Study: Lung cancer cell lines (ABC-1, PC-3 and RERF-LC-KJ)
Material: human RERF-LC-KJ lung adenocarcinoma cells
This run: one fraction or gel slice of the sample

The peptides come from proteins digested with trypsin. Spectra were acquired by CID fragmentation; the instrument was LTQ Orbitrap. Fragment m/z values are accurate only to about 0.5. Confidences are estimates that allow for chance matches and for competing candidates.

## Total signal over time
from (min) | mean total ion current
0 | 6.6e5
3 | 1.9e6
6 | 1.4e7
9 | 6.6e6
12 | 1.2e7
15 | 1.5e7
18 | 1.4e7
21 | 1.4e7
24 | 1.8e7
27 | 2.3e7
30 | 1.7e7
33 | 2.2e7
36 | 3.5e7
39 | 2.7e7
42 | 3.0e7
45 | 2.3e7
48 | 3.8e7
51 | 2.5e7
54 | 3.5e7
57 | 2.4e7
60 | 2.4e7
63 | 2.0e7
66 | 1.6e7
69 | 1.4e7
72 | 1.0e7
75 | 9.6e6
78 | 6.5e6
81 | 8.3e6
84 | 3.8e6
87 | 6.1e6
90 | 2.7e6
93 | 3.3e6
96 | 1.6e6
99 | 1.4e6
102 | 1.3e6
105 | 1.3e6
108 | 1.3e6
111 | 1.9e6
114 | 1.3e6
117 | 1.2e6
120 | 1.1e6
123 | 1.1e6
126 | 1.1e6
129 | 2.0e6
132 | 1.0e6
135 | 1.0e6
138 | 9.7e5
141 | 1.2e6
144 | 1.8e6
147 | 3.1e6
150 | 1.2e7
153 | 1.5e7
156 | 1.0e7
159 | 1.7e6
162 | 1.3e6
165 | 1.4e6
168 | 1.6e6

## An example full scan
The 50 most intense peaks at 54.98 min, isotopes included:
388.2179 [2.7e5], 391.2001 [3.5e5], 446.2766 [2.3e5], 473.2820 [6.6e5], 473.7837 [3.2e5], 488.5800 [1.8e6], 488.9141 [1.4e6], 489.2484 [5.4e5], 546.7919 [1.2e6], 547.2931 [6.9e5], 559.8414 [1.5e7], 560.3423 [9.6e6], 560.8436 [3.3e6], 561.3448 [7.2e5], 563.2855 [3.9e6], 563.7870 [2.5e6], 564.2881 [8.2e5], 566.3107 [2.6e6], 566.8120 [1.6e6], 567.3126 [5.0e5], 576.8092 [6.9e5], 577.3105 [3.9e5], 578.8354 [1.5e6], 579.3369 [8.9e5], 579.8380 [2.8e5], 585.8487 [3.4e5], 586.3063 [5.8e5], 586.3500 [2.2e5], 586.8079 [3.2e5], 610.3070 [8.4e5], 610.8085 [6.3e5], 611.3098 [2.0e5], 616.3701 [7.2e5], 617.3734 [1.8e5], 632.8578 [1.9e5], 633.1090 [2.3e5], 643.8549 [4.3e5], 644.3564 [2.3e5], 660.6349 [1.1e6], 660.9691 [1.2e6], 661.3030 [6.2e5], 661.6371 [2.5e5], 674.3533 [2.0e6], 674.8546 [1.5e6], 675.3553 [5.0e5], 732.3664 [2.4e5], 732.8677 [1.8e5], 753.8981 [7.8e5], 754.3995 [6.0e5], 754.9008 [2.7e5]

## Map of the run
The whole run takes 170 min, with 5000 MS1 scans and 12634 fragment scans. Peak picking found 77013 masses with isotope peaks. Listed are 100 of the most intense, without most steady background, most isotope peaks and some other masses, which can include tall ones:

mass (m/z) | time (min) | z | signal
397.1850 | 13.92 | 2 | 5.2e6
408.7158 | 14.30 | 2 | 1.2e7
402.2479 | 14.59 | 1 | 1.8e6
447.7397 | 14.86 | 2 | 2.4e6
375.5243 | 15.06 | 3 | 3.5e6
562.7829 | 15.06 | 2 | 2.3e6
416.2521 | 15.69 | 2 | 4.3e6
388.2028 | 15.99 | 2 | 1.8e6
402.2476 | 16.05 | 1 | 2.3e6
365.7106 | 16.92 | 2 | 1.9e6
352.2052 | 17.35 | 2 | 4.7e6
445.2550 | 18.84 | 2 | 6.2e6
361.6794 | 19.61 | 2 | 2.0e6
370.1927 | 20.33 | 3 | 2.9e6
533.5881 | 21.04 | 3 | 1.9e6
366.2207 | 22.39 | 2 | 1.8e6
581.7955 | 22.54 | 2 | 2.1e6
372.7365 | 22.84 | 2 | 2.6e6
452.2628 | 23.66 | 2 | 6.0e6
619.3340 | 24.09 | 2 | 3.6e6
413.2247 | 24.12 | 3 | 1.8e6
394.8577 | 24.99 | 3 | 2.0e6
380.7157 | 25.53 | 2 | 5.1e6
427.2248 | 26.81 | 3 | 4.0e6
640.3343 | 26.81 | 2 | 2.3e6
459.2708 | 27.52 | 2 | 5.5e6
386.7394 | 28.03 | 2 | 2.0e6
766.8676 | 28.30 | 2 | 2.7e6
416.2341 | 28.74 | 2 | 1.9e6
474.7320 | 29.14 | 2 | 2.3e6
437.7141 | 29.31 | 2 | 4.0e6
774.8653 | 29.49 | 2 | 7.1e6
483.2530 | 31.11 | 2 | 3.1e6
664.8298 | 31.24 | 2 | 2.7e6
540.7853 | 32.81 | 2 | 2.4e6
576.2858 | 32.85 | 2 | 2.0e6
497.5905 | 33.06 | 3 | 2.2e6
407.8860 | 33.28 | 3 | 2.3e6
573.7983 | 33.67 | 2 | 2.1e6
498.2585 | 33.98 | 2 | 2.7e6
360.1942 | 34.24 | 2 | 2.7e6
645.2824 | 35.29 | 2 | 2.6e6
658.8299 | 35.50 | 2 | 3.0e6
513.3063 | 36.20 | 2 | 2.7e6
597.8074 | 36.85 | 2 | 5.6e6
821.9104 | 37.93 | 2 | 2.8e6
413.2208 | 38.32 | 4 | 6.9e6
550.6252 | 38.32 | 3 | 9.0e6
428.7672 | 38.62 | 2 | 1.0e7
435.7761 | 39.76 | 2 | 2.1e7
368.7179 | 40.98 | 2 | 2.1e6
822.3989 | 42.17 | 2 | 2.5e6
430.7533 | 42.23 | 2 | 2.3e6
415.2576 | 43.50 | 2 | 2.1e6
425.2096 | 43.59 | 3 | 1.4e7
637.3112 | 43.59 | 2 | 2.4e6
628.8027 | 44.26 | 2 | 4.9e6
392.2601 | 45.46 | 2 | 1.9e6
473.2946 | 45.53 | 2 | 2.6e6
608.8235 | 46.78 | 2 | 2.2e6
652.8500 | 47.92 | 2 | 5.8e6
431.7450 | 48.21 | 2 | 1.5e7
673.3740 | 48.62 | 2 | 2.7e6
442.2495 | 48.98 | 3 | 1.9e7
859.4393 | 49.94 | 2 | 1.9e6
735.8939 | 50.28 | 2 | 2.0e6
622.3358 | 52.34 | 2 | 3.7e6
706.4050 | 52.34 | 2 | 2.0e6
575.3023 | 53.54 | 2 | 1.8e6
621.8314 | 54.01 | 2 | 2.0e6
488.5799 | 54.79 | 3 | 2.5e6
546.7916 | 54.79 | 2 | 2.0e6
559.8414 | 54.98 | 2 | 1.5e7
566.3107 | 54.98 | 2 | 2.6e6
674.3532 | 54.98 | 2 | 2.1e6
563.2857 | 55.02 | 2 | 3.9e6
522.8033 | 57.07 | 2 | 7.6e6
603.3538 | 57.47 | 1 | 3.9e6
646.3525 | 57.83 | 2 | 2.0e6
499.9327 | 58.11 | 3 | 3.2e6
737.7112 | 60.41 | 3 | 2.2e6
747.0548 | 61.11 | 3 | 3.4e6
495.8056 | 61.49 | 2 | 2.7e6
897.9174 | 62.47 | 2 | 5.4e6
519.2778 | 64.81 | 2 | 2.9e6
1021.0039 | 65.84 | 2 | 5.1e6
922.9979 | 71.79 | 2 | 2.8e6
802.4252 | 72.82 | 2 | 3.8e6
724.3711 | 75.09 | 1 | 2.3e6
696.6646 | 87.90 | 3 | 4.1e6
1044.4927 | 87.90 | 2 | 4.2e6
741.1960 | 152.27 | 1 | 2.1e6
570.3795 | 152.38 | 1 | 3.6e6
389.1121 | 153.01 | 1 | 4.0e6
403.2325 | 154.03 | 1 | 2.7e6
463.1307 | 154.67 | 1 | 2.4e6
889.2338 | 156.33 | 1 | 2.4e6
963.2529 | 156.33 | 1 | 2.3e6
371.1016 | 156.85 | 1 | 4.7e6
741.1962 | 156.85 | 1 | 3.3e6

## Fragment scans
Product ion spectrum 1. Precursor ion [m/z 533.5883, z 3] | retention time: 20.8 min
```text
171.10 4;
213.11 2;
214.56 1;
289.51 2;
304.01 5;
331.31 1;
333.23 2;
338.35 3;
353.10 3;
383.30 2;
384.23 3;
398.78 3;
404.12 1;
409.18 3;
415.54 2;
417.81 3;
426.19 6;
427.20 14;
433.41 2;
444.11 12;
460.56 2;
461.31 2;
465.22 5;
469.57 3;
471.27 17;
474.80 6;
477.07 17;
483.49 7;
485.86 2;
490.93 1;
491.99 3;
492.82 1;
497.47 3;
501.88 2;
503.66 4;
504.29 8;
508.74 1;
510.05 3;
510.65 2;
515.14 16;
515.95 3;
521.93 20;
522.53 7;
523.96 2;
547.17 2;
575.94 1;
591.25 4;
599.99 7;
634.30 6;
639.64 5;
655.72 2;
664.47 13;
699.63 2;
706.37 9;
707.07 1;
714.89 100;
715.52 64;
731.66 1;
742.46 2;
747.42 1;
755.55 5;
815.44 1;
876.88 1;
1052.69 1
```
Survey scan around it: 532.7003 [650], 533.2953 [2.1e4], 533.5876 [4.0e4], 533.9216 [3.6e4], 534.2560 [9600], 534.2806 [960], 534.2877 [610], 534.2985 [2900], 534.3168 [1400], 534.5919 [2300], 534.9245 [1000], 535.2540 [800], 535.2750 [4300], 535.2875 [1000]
Call: AVTEQGHELSNEER
Estimated probability: 0.99
Ions assigned: 304.01 = y2+, 547.17 = y4+, 634.30 = y5+, 599.99 = y10++, 664.47 = y11++, 714.89 = y12++, 477.07 = y12+++, 171.10 = b2+, 483.49 = b9++, 471.27 = y12-H2O+++ or y12-NH3+++, 504.29 = y13-H2O+++ or y13-NH3+++

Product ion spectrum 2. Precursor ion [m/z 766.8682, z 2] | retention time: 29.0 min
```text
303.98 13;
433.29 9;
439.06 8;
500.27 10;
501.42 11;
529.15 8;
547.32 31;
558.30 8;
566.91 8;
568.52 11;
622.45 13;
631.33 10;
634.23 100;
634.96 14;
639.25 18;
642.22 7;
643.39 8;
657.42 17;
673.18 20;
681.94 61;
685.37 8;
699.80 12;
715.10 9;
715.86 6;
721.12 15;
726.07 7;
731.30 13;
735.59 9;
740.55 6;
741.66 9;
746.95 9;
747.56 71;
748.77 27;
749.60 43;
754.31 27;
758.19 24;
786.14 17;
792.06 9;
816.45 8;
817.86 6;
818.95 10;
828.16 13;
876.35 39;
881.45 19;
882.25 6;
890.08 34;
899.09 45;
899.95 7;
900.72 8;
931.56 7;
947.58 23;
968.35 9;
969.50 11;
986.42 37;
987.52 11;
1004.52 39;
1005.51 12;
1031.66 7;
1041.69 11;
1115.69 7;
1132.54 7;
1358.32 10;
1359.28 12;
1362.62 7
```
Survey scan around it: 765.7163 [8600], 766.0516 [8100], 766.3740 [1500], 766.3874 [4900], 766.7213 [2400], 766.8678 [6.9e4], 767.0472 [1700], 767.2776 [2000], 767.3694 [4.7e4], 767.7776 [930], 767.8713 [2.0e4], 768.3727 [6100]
Call: AVTEQGAELSNEER
Estimated probability: 0.99
Ions assigned: 303.98 = y2+, 433.29 = y3+, 547.32 = y4+, 634.23 = y5+, 747.56 = y6+, 876.35 = y7+, 439.06 = y7++, 947.58 = y8+, 1004.52 = y9+, 1132.54 = y10+, 566.91 = y10++, 631.33 = y11++, 1362.62 = y12+, 681.94 = y12++, 731.30 = y13++, 657.42 = b7+, 786.14 = b8+, 986.42 = b10+, 639.25 = b7-H2O+, 881.45 = b9-H2O+, 968.35 = b10-H2O+, 969.50 = b10-NH3+, 558.30 = a6+, 987.52 = b10+ isotope, 1005.51 = y9+ isotope

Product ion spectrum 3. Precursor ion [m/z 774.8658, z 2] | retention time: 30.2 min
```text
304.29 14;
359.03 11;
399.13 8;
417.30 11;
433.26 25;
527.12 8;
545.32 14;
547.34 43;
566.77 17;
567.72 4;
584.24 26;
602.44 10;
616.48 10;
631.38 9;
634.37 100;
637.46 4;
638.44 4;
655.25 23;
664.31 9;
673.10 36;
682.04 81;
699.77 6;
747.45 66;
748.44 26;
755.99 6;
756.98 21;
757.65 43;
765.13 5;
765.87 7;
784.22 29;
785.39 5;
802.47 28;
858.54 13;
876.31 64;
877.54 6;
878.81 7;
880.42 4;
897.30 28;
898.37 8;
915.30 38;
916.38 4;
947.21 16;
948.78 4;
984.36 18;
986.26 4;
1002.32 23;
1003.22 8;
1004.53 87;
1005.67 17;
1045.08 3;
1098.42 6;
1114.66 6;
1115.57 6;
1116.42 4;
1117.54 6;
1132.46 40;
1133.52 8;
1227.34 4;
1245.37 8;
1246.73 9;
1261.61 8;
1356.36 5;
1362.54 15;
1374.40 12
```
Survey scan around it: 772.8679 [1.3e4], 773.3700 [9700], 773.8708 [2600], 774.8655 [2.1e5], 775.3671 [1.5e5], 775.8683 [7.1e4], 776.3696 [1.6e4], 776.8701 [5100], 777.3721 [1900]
Call: SVTEQGAELSNEER
Estimated probability: 0.99
Ions assigned: 304.29 = y2+, 433.26 = y3+, 547.34 = y4+, 634.37 = y5+, 747.45 = y6+, 876.31 = y7+, 947.21 = y8+, 1004.53 = y9+, 1132.46 = y10+, 566.77 = y10++, 1261.61 = y11+, 631.38 = y11++, 1362.54 = y12+, 682.04 = y12++, 417.30 = b4+, 545.32 = b5+, 602.44 = b6+, 802.47 = b8+, 915.30 = b9+, 1002.32 = b10+, 1245.37 = b12+, 1374.40 = b13+, 858.54 = y7-H2O+, 1114.66 = y10-H2O+, 399.13 = b4-H2O+, 527.12 = b5-H2O+, 584.24 = b6-H2O+, 655.25 = b7-H2O+, 784.22 = b8-H2O+, 897.30 = b9-H2O+, 984.36 = b10-H2O+, 1098.42 = b11-H2O+, 673.10 = b7+ or y12-H2O++, 765.87 = parent-H2O++, 748.44 = y6+ isotope, 916.38 = b9+ isotope, 1003.22 = b10+ isotope, 1005.67 = y9+ isotope, 1133.52 = y10+ isotope

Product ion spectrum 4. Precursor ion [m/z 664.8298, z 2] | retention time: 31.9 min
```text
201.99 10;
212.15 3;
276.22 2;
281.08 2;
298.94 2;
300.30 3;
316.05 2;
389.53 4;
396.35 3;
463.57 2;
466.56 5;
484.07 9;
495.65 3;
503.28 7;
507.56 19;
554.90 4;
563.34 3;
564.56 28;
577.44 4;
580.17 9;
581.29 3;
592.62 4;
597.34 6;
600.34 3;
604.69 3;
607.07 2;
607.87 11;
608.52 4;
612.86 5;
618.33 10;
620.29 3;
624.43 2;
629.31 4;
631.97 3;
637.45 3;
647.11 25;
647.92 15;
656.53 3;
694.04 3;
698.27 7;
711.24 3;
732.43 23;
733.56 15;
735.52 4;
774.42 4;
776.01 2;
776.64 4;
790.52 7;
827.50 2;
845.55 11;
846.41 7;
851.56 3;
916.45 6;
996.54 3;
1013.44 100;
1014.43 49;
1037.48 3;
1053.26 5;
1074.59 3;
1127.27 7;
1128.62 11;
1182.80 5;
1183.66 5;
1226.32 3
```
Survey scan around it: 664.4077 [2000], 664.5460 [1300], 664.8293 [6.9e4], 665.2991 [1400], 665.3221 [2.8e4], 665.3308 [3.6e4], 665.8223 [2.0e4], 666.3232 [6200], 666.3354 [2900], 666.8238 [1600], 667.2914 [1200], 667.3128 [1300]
Call: NSNPALNDNLEK
Estimated probability: 0.99
Ions assigned: 276.22 = y2+, 503.28 = y4+, 618.33 = y5+, 732.43 = y6+, 845.55 = y7+, 916.45 = y8+, 1013.44 = y9+, 507.56 = y9++, 564.56 = y10++, 607.87 = y11++, 201.99 = b2+, 316.05 = b3+, 484.07 = b5+, 597.34 = b6+, 711.24 = b7+, 600.34 = y5-H2O+, 827.50 = y7-H2O+, 996.54 = y9-NH3+, 580.17 = b6-NH3+, 581.29 = b6-NH3+ isotope, 846.41 = y7+ isotope, 1014.43 = y9+ isotope

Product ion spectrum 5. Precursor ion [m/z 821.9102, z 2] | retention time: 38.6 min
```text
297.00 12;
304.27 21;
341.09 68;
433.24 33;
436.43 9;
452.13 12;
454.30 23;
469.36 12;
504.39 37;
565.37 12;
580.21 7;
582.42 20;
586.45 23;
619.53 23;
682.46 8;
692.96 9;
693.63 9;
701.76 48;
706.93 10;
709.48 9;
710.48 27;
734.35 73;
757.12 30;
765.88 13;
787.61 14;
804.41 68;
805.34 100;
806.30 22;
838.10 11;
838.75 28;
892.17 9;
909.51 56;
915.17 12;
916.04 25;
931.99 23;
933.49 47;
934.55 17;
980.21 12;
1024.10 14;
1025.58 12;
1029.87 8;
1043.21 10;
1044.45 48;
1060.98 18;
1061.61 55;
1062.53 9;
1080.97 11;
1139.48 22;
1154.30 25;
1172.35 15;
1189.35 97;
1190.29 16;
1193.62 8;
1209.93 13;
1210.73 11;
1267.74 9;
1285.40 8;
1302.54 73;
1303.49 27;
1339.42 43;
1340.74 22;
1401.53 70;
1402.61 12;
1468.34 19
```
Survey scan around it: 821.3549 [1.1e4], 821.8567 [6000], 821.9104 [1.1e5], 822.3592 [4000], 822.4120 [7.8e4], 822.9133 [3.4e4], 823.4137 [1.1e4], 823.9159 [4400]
Call: IQVLQQQADDAEER
Estimated probability: 0.99
Ions assigned: 304.27 = y2+, 433.24 = y3+, 504.39 = y4+, 619.53 = y5+, 734.35 = y6+, 805.34 = y7+, 933.49 = y8+, 1061.61 = y9+, 1189.35 = y10+, 1302.54 = y11+, 1401.53 = y12+, 701.76 = y12++, 341.09 = b3+, 454.30 = b4+, 582.42 = b5+, 710.48 = b6+, 909.51 = b8+, 1139.48 = b10+, 1339.42 = b12+, 1285.40 = y11-NH3+, 436.43 = b4-H2O+, 565.37 = b5-NH3+, 1193.62 = b11-NH3+, 682.46 = a6+, 806.30 = y7+ isotope, 934.55 = y8+ isotope, 1062.53 = y9+ isotope, 1190.29 = y10+ isotope, 1303.49 = y11+ isotope, 1402.61 = y12+ isotope

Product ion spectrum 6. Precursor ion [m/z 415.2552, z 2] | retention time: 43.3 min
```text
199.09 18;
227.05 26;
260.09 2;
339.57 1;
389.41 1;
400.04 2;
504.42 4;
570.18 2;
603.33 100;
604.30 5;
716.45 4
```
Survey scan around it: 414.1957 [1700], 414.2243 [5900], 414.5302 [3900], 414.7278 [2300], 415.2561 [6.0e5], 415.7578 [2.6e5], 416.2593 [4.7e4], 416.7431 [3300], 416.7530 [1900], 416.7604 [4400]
Call: IIVDELK
Estimated probability: 0.90
Ions assigned: 260.09 = y2+, 389.41 = y3+, 504.42 = y4+, 603.33 = y5+, 716.45 = y6+, 227.05 = b2+, 570.18 = b5+, 199.09 = a2+, 604.30 = y5+ isotope

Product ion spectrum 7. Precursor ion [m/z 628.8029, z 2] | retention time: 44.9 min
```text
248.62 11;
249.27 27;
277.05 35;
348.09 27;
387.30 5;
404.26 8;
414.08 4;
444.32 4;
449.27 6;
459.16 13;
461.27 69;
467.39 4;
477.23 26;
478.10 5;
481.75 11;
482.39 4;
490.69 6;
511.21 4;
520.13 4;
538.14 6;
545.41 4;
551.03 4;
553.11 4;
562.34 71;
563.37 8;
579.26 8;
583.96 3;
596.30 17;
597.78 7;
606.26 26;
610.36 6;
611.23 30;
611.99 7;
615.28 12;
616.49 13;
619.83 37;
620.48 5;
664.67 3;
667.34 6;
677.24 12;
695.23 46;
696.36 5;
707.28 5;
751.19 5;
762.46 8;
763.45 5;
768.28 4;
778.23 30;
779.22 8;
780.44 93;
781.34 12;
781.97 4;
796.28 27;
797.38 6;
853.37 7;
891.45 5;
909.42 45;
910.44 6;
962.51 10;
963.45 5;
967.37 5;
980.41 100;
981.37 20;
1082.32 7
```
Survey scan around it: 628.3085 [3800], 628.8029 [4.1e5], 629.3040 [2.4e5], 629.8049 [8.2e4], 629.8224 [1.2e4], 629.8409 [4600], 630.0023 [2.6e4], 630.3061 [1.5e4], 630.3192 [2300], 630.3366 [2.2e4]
Call: YLAEFATGNDR
Estimated probability: 0.99
Ions assigned: 404.26 = y3+, 461.27 = y4+, 562.34 = y5+, 780.44 = y7+, 909.42 = y8+, 980.41 = y9+, 490.69 = y9++, 277.05 = b2+, 348.09 = b3+, 477.23 = b4+, 695.23 = b6+, 796.28 = b7+, 853.37 = b8+, 967.37 = b9+, 1082.32 = b10+, 615.28 = y6-H2O+, 762.46 = y7-H2O+, 891.45 = y8-H2O+, 962.51 = y9-H2O+, 481.75 = y9-H2O++, 459.16 = b4-H2O+, 606.26 = b5-H2O+, 677.24 = b6-H2O+, 778.23 = b7-H2O+, 249.27 = a2+, 449.27 = a4+, 596.30 = a5+, 667.34 = a6+, 619.83 = parent-H2O++, 478.10 = b4+ isotope, 563.37 = y5+ isotope, 696.36 = b6+ isotope, 779.22 = b7-H2O+ isotope, 781.34 = y7+ isotope, 797.38 = b7+ isotope, 910.44 = y8+ isotope, 981.37 = y9+ isotope

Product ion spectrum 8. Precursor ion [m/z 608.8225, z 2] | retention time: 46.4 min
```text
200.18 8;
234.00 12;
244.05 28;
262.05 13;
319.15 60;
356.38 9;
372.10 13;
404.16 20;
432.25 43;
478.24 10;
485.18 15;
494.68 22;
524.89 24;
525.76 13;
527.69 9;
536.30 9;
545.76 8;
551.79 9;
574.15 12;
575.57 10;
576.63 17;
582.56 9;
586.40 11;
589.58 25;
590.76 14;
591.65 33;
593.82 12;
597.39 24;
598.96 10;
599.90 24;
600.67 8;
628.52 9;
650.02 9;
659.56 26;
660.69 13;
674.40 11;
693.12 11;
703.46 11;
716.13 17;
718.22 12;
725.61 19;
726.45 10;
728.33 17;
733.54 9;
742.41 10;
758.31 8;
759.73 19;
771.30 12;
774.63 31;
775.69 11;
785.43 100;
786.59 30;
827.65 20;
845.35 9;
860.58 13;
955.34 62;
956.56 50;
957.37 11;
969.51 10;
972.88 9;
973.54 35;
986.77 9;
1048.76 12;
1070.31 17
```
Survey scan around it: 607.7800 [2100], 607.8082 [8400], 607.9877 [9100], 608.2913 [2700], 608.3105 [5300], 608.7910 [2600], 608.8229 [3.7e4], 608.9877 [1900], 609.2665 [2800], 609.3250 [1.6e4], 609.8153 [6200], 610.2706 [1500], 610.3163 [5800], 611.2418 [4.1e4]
Call: NFGIGQDIQPK
Estimated probability: 0.99
Ions assigned: 372.10 = y3+, 485.18 = y4+, 728.33 = y6+, 785.43 = y7+, 955.34 = y9+, 478.24 = y9++, 551.79 = y10++, 262.05 = b2+, 319.15 = b3+, 432.25 = b4+, 845.35 = b8+, 973.54 = b9+, 1070.31 = b10+, 234.00 = a2+, 404.16 = a4+, 244.05 = y2+ or b2-H2O+, 599.90 = parent-H2O++, 786.59 = y7+ isotope

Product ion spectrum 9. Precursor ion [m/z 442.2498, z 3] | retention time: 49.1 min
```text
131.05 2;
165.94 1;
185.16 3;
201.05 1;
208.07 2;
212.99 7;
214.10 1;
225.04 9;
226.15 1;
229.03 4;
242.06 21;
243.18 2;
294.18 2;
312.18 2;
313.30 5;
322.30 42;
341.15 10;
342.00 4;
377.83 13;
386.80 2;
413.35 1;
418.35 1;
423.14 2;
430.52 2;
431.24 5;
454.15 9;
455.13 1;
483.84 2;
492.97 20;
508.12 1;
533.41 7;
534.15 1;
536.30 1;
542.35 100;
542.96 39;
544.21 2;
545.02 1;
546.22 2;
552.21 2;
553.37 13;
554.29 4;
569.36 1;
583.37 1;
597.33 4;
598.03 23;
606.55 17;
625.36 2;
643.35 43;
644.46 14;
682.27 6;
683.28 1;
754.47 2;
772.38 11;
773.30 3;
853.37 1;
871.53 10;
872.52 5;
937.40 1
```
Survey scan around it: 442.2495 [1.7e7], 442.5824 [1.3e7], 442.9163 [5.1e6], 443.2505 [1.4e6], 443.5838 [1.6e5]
Call: IQVLVEPDHFK
Estimated probability: 0.99
Ions assigned: 431.24 = y3+, 643.35 = y5+, 322.30 = y5++, 772.38 = y6+, 871.53 = y7+, 492.97 = y8++, 542.35 = y9++, 606.55 = y10++, 242.06 = b2+, 341.15 = b3+, 454.15 = b4+, 553.37 = b5+, 682.27 = b6+, 625.36 = y5-H2O+, 377.83 = y6-H2O++, 533.41 = y9-H2O++, 597.33 = y10-H2O++, 225.04 = b2-NH3+, 455.13 = b4+ isotope, 554.29 = b5+ isotope, 644.46 = y5+ isotope, 683.28 = b6+ isotope, 773.30 = y6+ isotope, 872.52 = y7+ isotope

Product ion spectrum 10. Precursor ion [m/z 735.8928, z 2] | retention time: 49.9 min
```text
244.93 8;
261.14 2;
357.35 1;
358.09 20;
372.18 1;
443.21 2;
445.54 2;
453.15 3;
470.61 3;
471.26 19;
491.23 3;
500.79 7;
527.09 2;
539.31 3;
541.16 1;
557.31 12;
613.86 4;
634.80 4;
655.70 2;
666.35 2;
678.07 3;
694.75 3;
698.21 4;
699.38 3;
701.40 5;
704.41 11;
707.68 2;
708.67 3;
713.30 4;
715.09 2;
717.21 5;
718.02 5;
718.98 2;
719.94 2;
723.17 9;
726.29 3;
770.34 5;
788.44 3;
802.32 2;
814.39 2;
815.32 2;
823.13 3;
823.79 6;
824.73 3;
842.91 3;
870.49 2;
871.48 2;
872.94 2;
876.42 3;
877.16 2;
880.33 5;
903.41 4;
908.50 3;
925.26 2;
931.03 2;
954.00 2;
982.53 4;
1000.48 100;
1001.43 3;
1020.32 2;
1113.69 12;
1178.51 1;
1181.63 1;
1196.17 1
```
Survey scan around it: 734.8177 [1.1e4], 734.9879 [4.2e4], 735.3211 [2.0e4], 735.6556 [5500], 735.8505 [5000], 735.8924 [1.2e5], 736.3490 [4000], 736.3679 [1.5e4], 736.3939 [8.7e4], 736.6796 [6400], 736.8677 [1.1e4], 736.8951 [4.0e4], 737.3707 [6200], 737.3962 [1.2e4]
Call: DEILPTTPISEQK
Estimated probability: 0.99
Ions assigned: 491.23 = y4+, 701.40 = y6+, 802.32 = y7+, 903.41 = y8+, 1000.48 = y9+, 500.79 = y9++, 1113.69 = y10+, 557.31 = y10++, 613.86 = y11++, 244.93 = b2+, 358.09 = b3+, 471.26 = b4+, 770.34 = b7+, 982.53 = y9-H2O+, 453.15 = b4-H2O+, 1178.51 = b11-H2O+, 1001.43 = y9+ isotope

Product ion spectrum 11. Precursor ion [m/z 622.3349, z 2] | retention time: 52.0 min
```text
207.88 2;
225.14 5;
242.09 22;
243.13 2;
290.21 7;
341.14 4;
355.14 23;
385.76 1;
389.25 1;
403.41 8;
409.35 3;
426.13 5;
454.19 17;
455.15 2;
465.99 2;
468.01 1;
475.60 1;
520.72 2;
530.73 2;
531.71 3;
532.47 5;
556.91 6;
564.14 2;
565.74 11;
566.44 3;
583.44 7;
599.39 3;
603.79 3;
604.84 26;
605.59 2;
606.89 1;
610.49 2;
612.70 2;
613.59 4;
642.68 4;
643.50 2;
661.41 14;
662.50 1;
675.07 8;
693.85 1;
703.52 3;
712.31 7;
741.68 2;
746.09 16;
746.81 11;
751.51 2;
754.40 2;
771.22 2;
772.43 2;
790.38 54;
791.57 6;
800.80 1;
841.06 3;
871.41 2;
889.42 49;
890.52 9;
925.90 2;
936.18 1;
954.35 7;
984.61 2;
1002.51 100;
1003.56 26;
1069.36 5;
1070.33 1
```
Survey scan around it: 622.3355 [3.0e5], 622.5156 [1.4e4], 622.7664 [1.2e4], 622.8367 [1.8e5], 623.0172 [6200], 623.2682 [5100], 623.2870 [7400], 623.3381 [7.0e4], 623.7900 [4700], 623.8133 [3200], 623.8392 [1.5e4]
Call: IQLVEEELDR
Estimated probability: 0.99
Ions assigned: 290.21 = y2+, 403.41 = y3+, 532.47 = y4+, 661.41 = y5+, 790.38 = y6+, 889.42 = y7+, 1002.51 = y8+, 565.74 = y9++, 242.09 = b2+, 355.14 = b3+, 454.19 = b4+, 583.44 = b5+, 712.31 = b6+, 954.35 = b8+, 1069.36 = b9+, 871.41 = y7-H2O+, 225.14 = b2-NH3+, 455.15 = b4+ isotope, 662.50 = y5+ isotope, 791.57 = y6+ isotope, 890.52 = y7+ isotope, 1003.56 = y8+ isotope, 1070.33 = b9+ isotope

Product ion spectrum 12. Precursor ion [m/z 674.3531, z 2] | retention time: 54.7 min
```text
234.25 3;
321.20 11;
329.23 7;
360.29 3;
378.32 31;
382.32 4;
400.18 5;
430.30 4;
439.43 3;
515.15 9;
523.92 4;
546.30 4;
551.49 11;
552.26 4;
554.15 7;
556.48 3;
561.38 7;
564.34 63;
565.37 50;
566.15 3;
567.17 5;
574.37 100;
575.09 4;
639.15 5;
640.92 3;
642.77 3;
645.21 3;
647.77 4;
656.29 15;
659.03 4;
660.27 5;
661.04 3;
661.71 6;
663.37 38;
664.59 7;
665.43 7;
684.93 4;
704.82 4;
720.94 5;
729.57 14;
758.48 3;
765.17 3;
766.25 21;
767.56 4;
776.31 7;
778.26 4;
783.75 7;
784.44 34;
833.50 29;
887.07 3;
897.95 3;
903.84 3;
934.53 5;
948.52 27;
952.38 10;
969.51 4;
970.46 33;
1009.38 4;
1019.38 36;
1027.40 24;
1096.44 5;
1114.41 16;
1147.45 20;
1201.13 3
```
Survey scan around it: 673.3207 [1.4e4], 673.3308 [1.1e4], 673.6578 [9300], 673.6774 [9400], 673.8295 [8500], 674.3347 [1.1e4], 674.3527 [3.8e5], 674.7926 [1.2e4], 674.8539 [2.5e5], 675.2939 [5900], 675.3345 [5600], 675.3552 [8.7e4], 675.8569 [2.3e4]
Call: SIQADGLVWGSSK
Estimated probability: 0.99
Ions assigned: 234.25 = y2+, 321.20 = y3+, 378.32 = y4+, 564.34 = y5+, 663.37 = y6+, 776.31 = y7+, 833.50 = y8+, 948.52 = y9+, 1019.38 = y10+, 1147.45 = y11+, 574.37 = y11++, 329.23 = b3+, 400.18 = b4+, 515.15 = b5+, 784.44 = b8+, 970.46 = b9+, 1027.40 = b10+, 1114.41 = b11+, 360.29 = y4-H2O+, 546.30 = y5-H2O+, 758.48 = y7-H2O+, 382.32 = b4-H2O+, 554.15 = b6-H2O+, 766.25 = b8-H2O+, 767.56 = b8-NH3+, 952.38 = b9-H2O+, 1009.38 = b10-H2O+, 1096.44 = b11-H2O+, 665.43 = parent-H2O++

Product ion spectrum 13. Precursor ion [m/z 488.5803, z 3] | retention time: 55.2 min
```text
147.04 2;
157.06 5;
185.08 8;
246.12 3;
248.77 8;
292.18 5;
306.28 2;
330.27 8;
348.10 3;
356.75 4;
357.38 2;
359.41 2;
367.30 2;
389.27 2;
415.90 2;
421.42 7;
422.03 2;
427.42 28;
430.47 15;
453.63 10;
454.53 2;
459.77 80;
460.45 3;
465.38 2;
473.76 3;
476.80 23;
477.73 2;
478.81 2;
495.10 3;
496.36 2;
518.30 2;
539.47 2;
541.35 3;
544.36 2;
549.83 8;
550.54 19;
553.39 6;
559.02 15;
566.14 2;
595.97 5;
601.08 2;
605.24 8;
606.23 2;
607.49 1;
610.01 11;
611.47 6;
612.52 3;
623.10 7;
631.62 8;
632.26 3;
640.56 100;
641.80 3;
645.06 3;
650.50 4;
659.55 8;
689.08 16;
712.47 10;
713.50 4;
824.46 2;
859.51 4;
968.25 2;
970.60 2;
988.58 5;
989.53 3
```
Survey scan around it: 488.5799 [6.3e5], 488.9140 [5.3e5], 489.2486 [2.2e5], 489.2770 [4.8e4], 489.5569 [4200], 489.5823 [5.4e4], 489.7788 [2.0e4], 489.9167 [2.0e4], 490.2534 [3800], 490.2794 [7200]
Call: SPYQEFTDHLVK
Estimated probability: 0.99
Ions assigned: 246.12 = y2+, 248.77 = y4++, 611.47 = y5+, 712.47 = y6+, 356.75 = y6++, 859.51 = y7+, 430.47 = y7++, 988.58 = y8+, 495.10 = y8++, 559.02 = y9++, 640.56 = y10++, 689.08 = y11++, 459.77 = y11+++, 185.08 = b2+, 605.24 = b5+, 553.39 = b9++, 610.01 = b10++, 659.55 = b11++, 453.63 = y11-H2O+++, 157.06 = a2+, 427.42 = b7++ or y10+++, 606.23 = b5+ isotope, 612.52 = y5+ isotope, 713.50 = y6+ isotope, 989.53 = y8+ isotope

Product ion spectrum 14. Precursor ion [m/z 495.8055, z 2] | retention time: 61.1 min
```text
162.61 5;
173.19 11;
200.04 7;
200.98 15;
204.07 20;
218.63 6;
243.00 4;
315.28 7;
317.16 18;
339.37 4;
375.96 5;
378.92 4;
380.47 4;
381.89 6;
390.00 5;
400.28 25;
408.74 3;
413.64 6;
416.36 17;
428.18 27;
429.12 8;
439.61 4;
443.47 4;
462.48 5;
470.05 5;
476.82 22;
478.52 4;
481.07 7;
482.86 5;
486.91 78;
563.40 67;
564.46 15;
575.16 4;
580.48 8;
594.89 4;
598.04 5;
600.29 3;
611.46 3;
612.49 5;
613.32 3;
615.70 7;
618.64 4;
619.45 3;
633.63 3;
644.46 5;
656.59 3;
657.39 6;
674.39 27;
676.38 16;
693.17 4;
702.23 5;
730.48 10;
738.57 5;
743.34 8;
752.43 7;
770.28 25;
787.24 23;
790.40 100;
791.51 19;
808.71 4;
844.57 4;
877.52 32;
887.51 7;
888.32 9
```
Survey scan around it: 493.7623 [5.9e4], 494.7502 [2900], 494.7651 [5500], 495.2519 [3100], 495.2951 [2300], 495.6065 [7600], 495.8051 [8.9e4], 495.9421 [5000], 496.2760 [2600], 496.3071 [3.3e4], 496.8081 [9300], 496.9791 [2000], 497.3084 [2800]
Call: LSNIFVIGK
Estimated probability: 0.99
Ions assigned: 204.07 = y2+, 317.16 = y3+, 416.36 = y4+, 563.40 = y5+, 676.38 = y6+, 790.40 = y7+, 877.52 = y8+, 200.98 = b2+, 315.28 = b3+, 428.18 = b4+, 575.16 = b5+, 674.39 = b6+, 787.24 = b7+, 844.57 = b8+, 657.39 = b6-NH3+, 770.28 = b7-NH3+, 173.19 = a2+, 400.28 = a4+, 486.91 = parent-H2O++, 429.12 = b4+ isotope, 564.46 = y5+ isotope, 791.51 = y7+ isotope

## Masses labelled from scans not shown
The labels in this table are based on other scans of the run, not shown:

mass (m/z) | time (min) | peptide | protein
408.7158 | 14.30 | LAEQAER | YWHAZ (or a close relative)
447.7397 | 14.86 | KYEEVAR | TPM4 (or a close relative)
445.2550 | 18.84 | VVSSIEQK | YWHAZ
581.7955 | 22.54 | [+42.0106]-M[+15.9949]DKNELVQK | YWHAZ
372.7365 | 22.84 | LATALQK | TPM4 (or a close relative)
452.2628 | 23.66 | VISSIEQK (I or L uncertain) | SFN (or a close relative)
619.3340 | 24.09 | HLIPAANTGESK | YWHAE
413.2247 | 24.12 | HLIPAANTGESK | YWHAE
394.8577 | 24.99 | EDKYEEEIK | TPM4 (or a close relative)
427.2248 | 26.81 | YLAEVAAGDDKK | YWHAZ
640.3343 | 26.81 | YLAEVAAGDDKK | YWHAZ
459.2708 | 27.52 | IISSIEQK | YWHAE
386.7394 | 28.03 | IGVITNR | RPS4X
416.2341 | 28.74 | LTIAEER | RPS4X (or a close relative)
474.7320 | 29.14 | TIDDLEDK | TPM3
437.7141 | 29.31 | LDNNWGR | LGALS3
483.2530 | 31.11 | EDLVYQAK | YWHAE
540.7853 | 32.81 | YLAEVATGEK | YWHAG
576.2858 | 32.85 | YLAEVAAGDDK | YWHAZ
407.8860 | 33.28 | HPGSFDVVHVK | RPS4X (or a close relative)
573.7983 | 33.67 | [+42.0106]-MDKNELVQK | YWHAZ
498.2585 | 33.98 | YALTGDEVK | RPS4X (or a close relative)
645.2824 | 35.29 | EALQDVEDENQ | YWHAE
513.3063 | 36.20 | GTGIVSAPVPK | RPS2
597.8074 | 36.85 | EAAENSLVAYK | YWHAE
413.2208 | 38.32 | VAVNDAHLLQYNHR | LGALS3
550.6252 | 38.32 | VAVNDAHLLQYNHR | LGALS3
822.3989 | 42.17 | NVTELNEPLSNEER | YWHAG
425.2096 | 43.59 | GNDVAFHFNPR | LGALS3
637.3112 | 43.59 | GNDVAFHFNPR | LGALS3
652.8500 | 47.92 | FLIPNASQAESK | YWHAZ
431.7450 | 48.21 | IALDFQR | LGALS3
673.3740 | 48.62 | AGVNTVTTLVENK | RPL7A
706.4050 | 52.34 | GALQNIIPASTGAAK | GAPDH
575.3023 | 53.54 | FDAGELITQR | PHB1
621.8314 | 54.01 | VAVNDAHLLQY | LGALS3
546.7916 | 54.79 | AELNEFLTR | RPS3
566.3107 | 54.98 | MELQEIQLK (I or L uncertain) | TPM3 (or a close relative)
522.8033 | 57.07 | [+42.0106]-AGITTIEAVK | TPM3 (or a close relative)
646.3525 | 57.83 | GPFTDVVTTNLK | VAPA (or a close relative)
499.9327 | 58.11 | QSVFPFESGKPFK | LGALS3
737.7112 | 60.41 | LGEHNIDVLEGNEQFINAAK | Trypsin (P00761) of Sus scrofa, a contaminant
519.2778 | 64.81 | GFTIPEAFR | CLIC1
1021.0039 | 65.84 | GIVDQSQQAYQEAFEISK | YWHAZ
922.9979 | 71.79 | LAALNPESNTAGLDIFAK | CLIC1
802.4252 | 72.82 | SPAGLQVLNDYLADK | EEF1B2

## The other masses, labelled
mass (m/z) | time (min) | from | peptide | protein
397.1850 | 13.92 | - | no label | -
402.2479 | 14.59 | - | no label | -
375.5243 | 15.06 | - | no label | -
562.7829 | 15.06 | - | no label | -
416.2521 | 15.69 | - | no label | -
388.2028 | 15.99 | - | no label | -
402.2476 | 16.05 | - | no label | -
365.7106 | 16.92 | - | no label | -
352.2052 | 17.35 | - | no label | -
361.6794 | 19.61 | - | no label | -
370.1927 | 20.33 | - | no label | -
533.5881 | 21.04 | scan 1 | AVTEQGHELSNEER | YWHAB
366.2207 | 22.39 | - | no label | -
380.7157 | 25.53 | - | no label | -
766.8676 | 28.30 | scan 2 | AVTEQGAELSNEER | YWHAQ
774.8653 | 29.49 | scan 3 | SVTEQGAELSNEER | YWHAZ
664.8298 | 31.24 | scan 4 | NSNPALNDNLEK | CLIC1
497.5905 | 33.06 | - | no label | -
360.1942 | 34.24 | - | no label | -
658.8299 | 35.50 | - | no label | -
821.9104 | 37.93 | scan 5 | IQVLQQQADDAEER | TPM3 (or a close relative)
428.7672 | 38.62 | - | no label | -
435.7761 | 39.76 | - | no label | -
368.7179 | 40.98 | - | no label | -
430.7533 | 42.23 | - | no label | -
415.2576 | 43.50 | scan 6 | IIVDELK | RACK1
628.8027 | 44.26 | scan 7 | YLAEFATGNDR | YWHAE
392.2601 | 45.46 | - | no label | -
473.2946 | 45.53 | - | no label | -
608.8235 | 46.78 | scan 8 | NFGIGQDIQPK | RPL7A
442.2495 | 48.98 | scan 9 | IQVLVEPDHFK | LGALS3
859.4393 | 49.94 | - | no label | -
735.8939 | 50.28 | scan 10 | DEILPTTPISEQK | RPS3
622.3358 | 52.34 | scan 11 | IQLVEEELDR | TPM4 (or a close relative)
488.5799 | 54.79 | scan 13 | SPYQEFTDHLVK | RPS2
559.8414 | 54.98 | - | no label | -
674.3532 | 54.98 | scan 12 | SIQADGLVWGSSK | EEF1B2
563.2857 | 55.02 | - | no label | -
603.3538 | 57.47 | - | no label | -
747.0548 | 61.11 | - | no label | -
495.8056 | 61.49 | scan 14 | LSNIFVIGK | RPS4X
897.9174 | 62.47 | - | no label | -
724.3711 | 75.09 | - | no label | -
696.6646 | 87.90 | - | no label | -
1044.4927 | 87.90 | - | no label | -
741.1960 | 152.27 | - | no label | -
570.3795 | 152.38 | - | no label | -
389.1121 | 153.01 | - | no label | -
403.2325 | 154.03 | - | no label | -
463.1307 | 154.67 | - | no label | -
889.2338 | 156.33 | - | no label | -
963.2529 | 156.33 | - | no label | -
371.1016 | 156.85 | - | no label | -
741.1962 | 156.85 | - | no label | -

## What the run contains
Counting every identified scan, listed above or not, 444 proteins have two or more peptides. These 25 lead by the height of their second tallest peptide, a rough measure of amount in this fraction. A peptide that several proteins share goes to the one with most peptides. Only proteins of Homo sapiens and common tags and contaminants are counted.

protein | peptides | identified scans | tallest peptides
14-3-3 protein zeta/delta (YWHAZ, P63104) | 25 | 114 | 1.8e7 1.6e7 1.2e7
Galectin-3 (LGALS3, P17931) | 22 | 189 | 1.9e7 1.5e7 1.4e7
14-3-3 protein epsilon (YWHAE, P62258) | 18 | 97 | 5.6e6 5.5e6 4.9e6
Isoform 2 of Tropomyosin alpha-3 chain (TPM3, P06753-2) | 10 | 35 | 7.6e6 2.8e6 2.6e6
Chloride intracellular channel protein 1 (CLIC1, O00299) | 11 | 31 | 2.9e6 2.8e6 2.7e6
Tropomyosin alpha-4 chain (TPM4, P67936) | 17 | 22 | 3.7e6 2.8e6 2.6e6
Small ribosomal subunit protein eS4, X isoform (RPS4X, P62701) | 13 | 36 | 2.7e6 2.7e6 2.3e6
Small ribosomal subunit protein uS5 (RPS2, P15880) | 7 | 21 | 2.7e6 2.5e6 1.6e6
14-3-3 protein gamma (YWHAG, P61981) | 10 | 23 | 2.5e6 2.4e6 1.3e6
Trypsin (P00761, Sus scrofa), a common contaminant | 11 | 34 | 1.2e7 2.2e6 1.0e6
Large ribosomal subunit protein eL8 (RPL7A, P62424) | 10 | 20 | 2.7e6 2.2e6 1.8e6
Elongation factor 1-beta (EEF1B2, P24534) | 6 | 22 | 3.8e6 2.1e6 1.4e6
Small ribosomal subunit protein uS3 (RPS3, P23396) | 19 | 40 | 2.0e6 2.0e6 1.5e6
14-3-3 protein theta (YWHAQ, P27348) | 8 | 26 | 2.7e6 2.0e6 1.4e6
Small ribosomal subunit protein RACK1 (RACK1, P63244) | 23 | 34 | 2.1e6 1.7e6 1.3e6
14-3-3 protein beta/alpha (YWHAB, P31946) | 8 | 23 | 1.9e6 1.6e6 1.5e6
Prohibitin 1 (PHB1, P35232) | 17 | 25 | 1.8e6 1.5e6 1.4e6
NAD(P)H dehydrogenase [quinone] 1 (NQO1, P15559) | 14 | 31 | 1.8e6 1.4e6 1.4e6
Proteasome subunit alpha type-1 (PSMA1, P25786) | 14 | 29 | 1.9e6 1.4e6 1.3e6
Proteasome subunit alpha type-4 (PSMA4, P25789) | 14 | 19 | 1.2e6 1.2e6 9.1e5
Proteasome subunit alpha type-3 (PSMA3, P25788) | 9 | 19 | 1.4e6 1.2e6 7.6e5
Glyceraldehyde-3-phosphate dehydrogenase (GAPDH, P04406) | 20 | 52 | 2.0e6 1.1e6 9.9e5
Phosphoglycerate mutase 1 (PGAM1, P18669) | 17 | 29 | 1.4e6 1.1e6 9.6e5
14-3-3 protein sigma (SFN, P31947) | 14 | 26 | 6.0e6 1.1e6 7.3e5
Vesicle-associated membrane protein-associated protein A (VAPA, Q9P0L0) | 11 | 26 | 2.0e6 1.1e6 7.9e5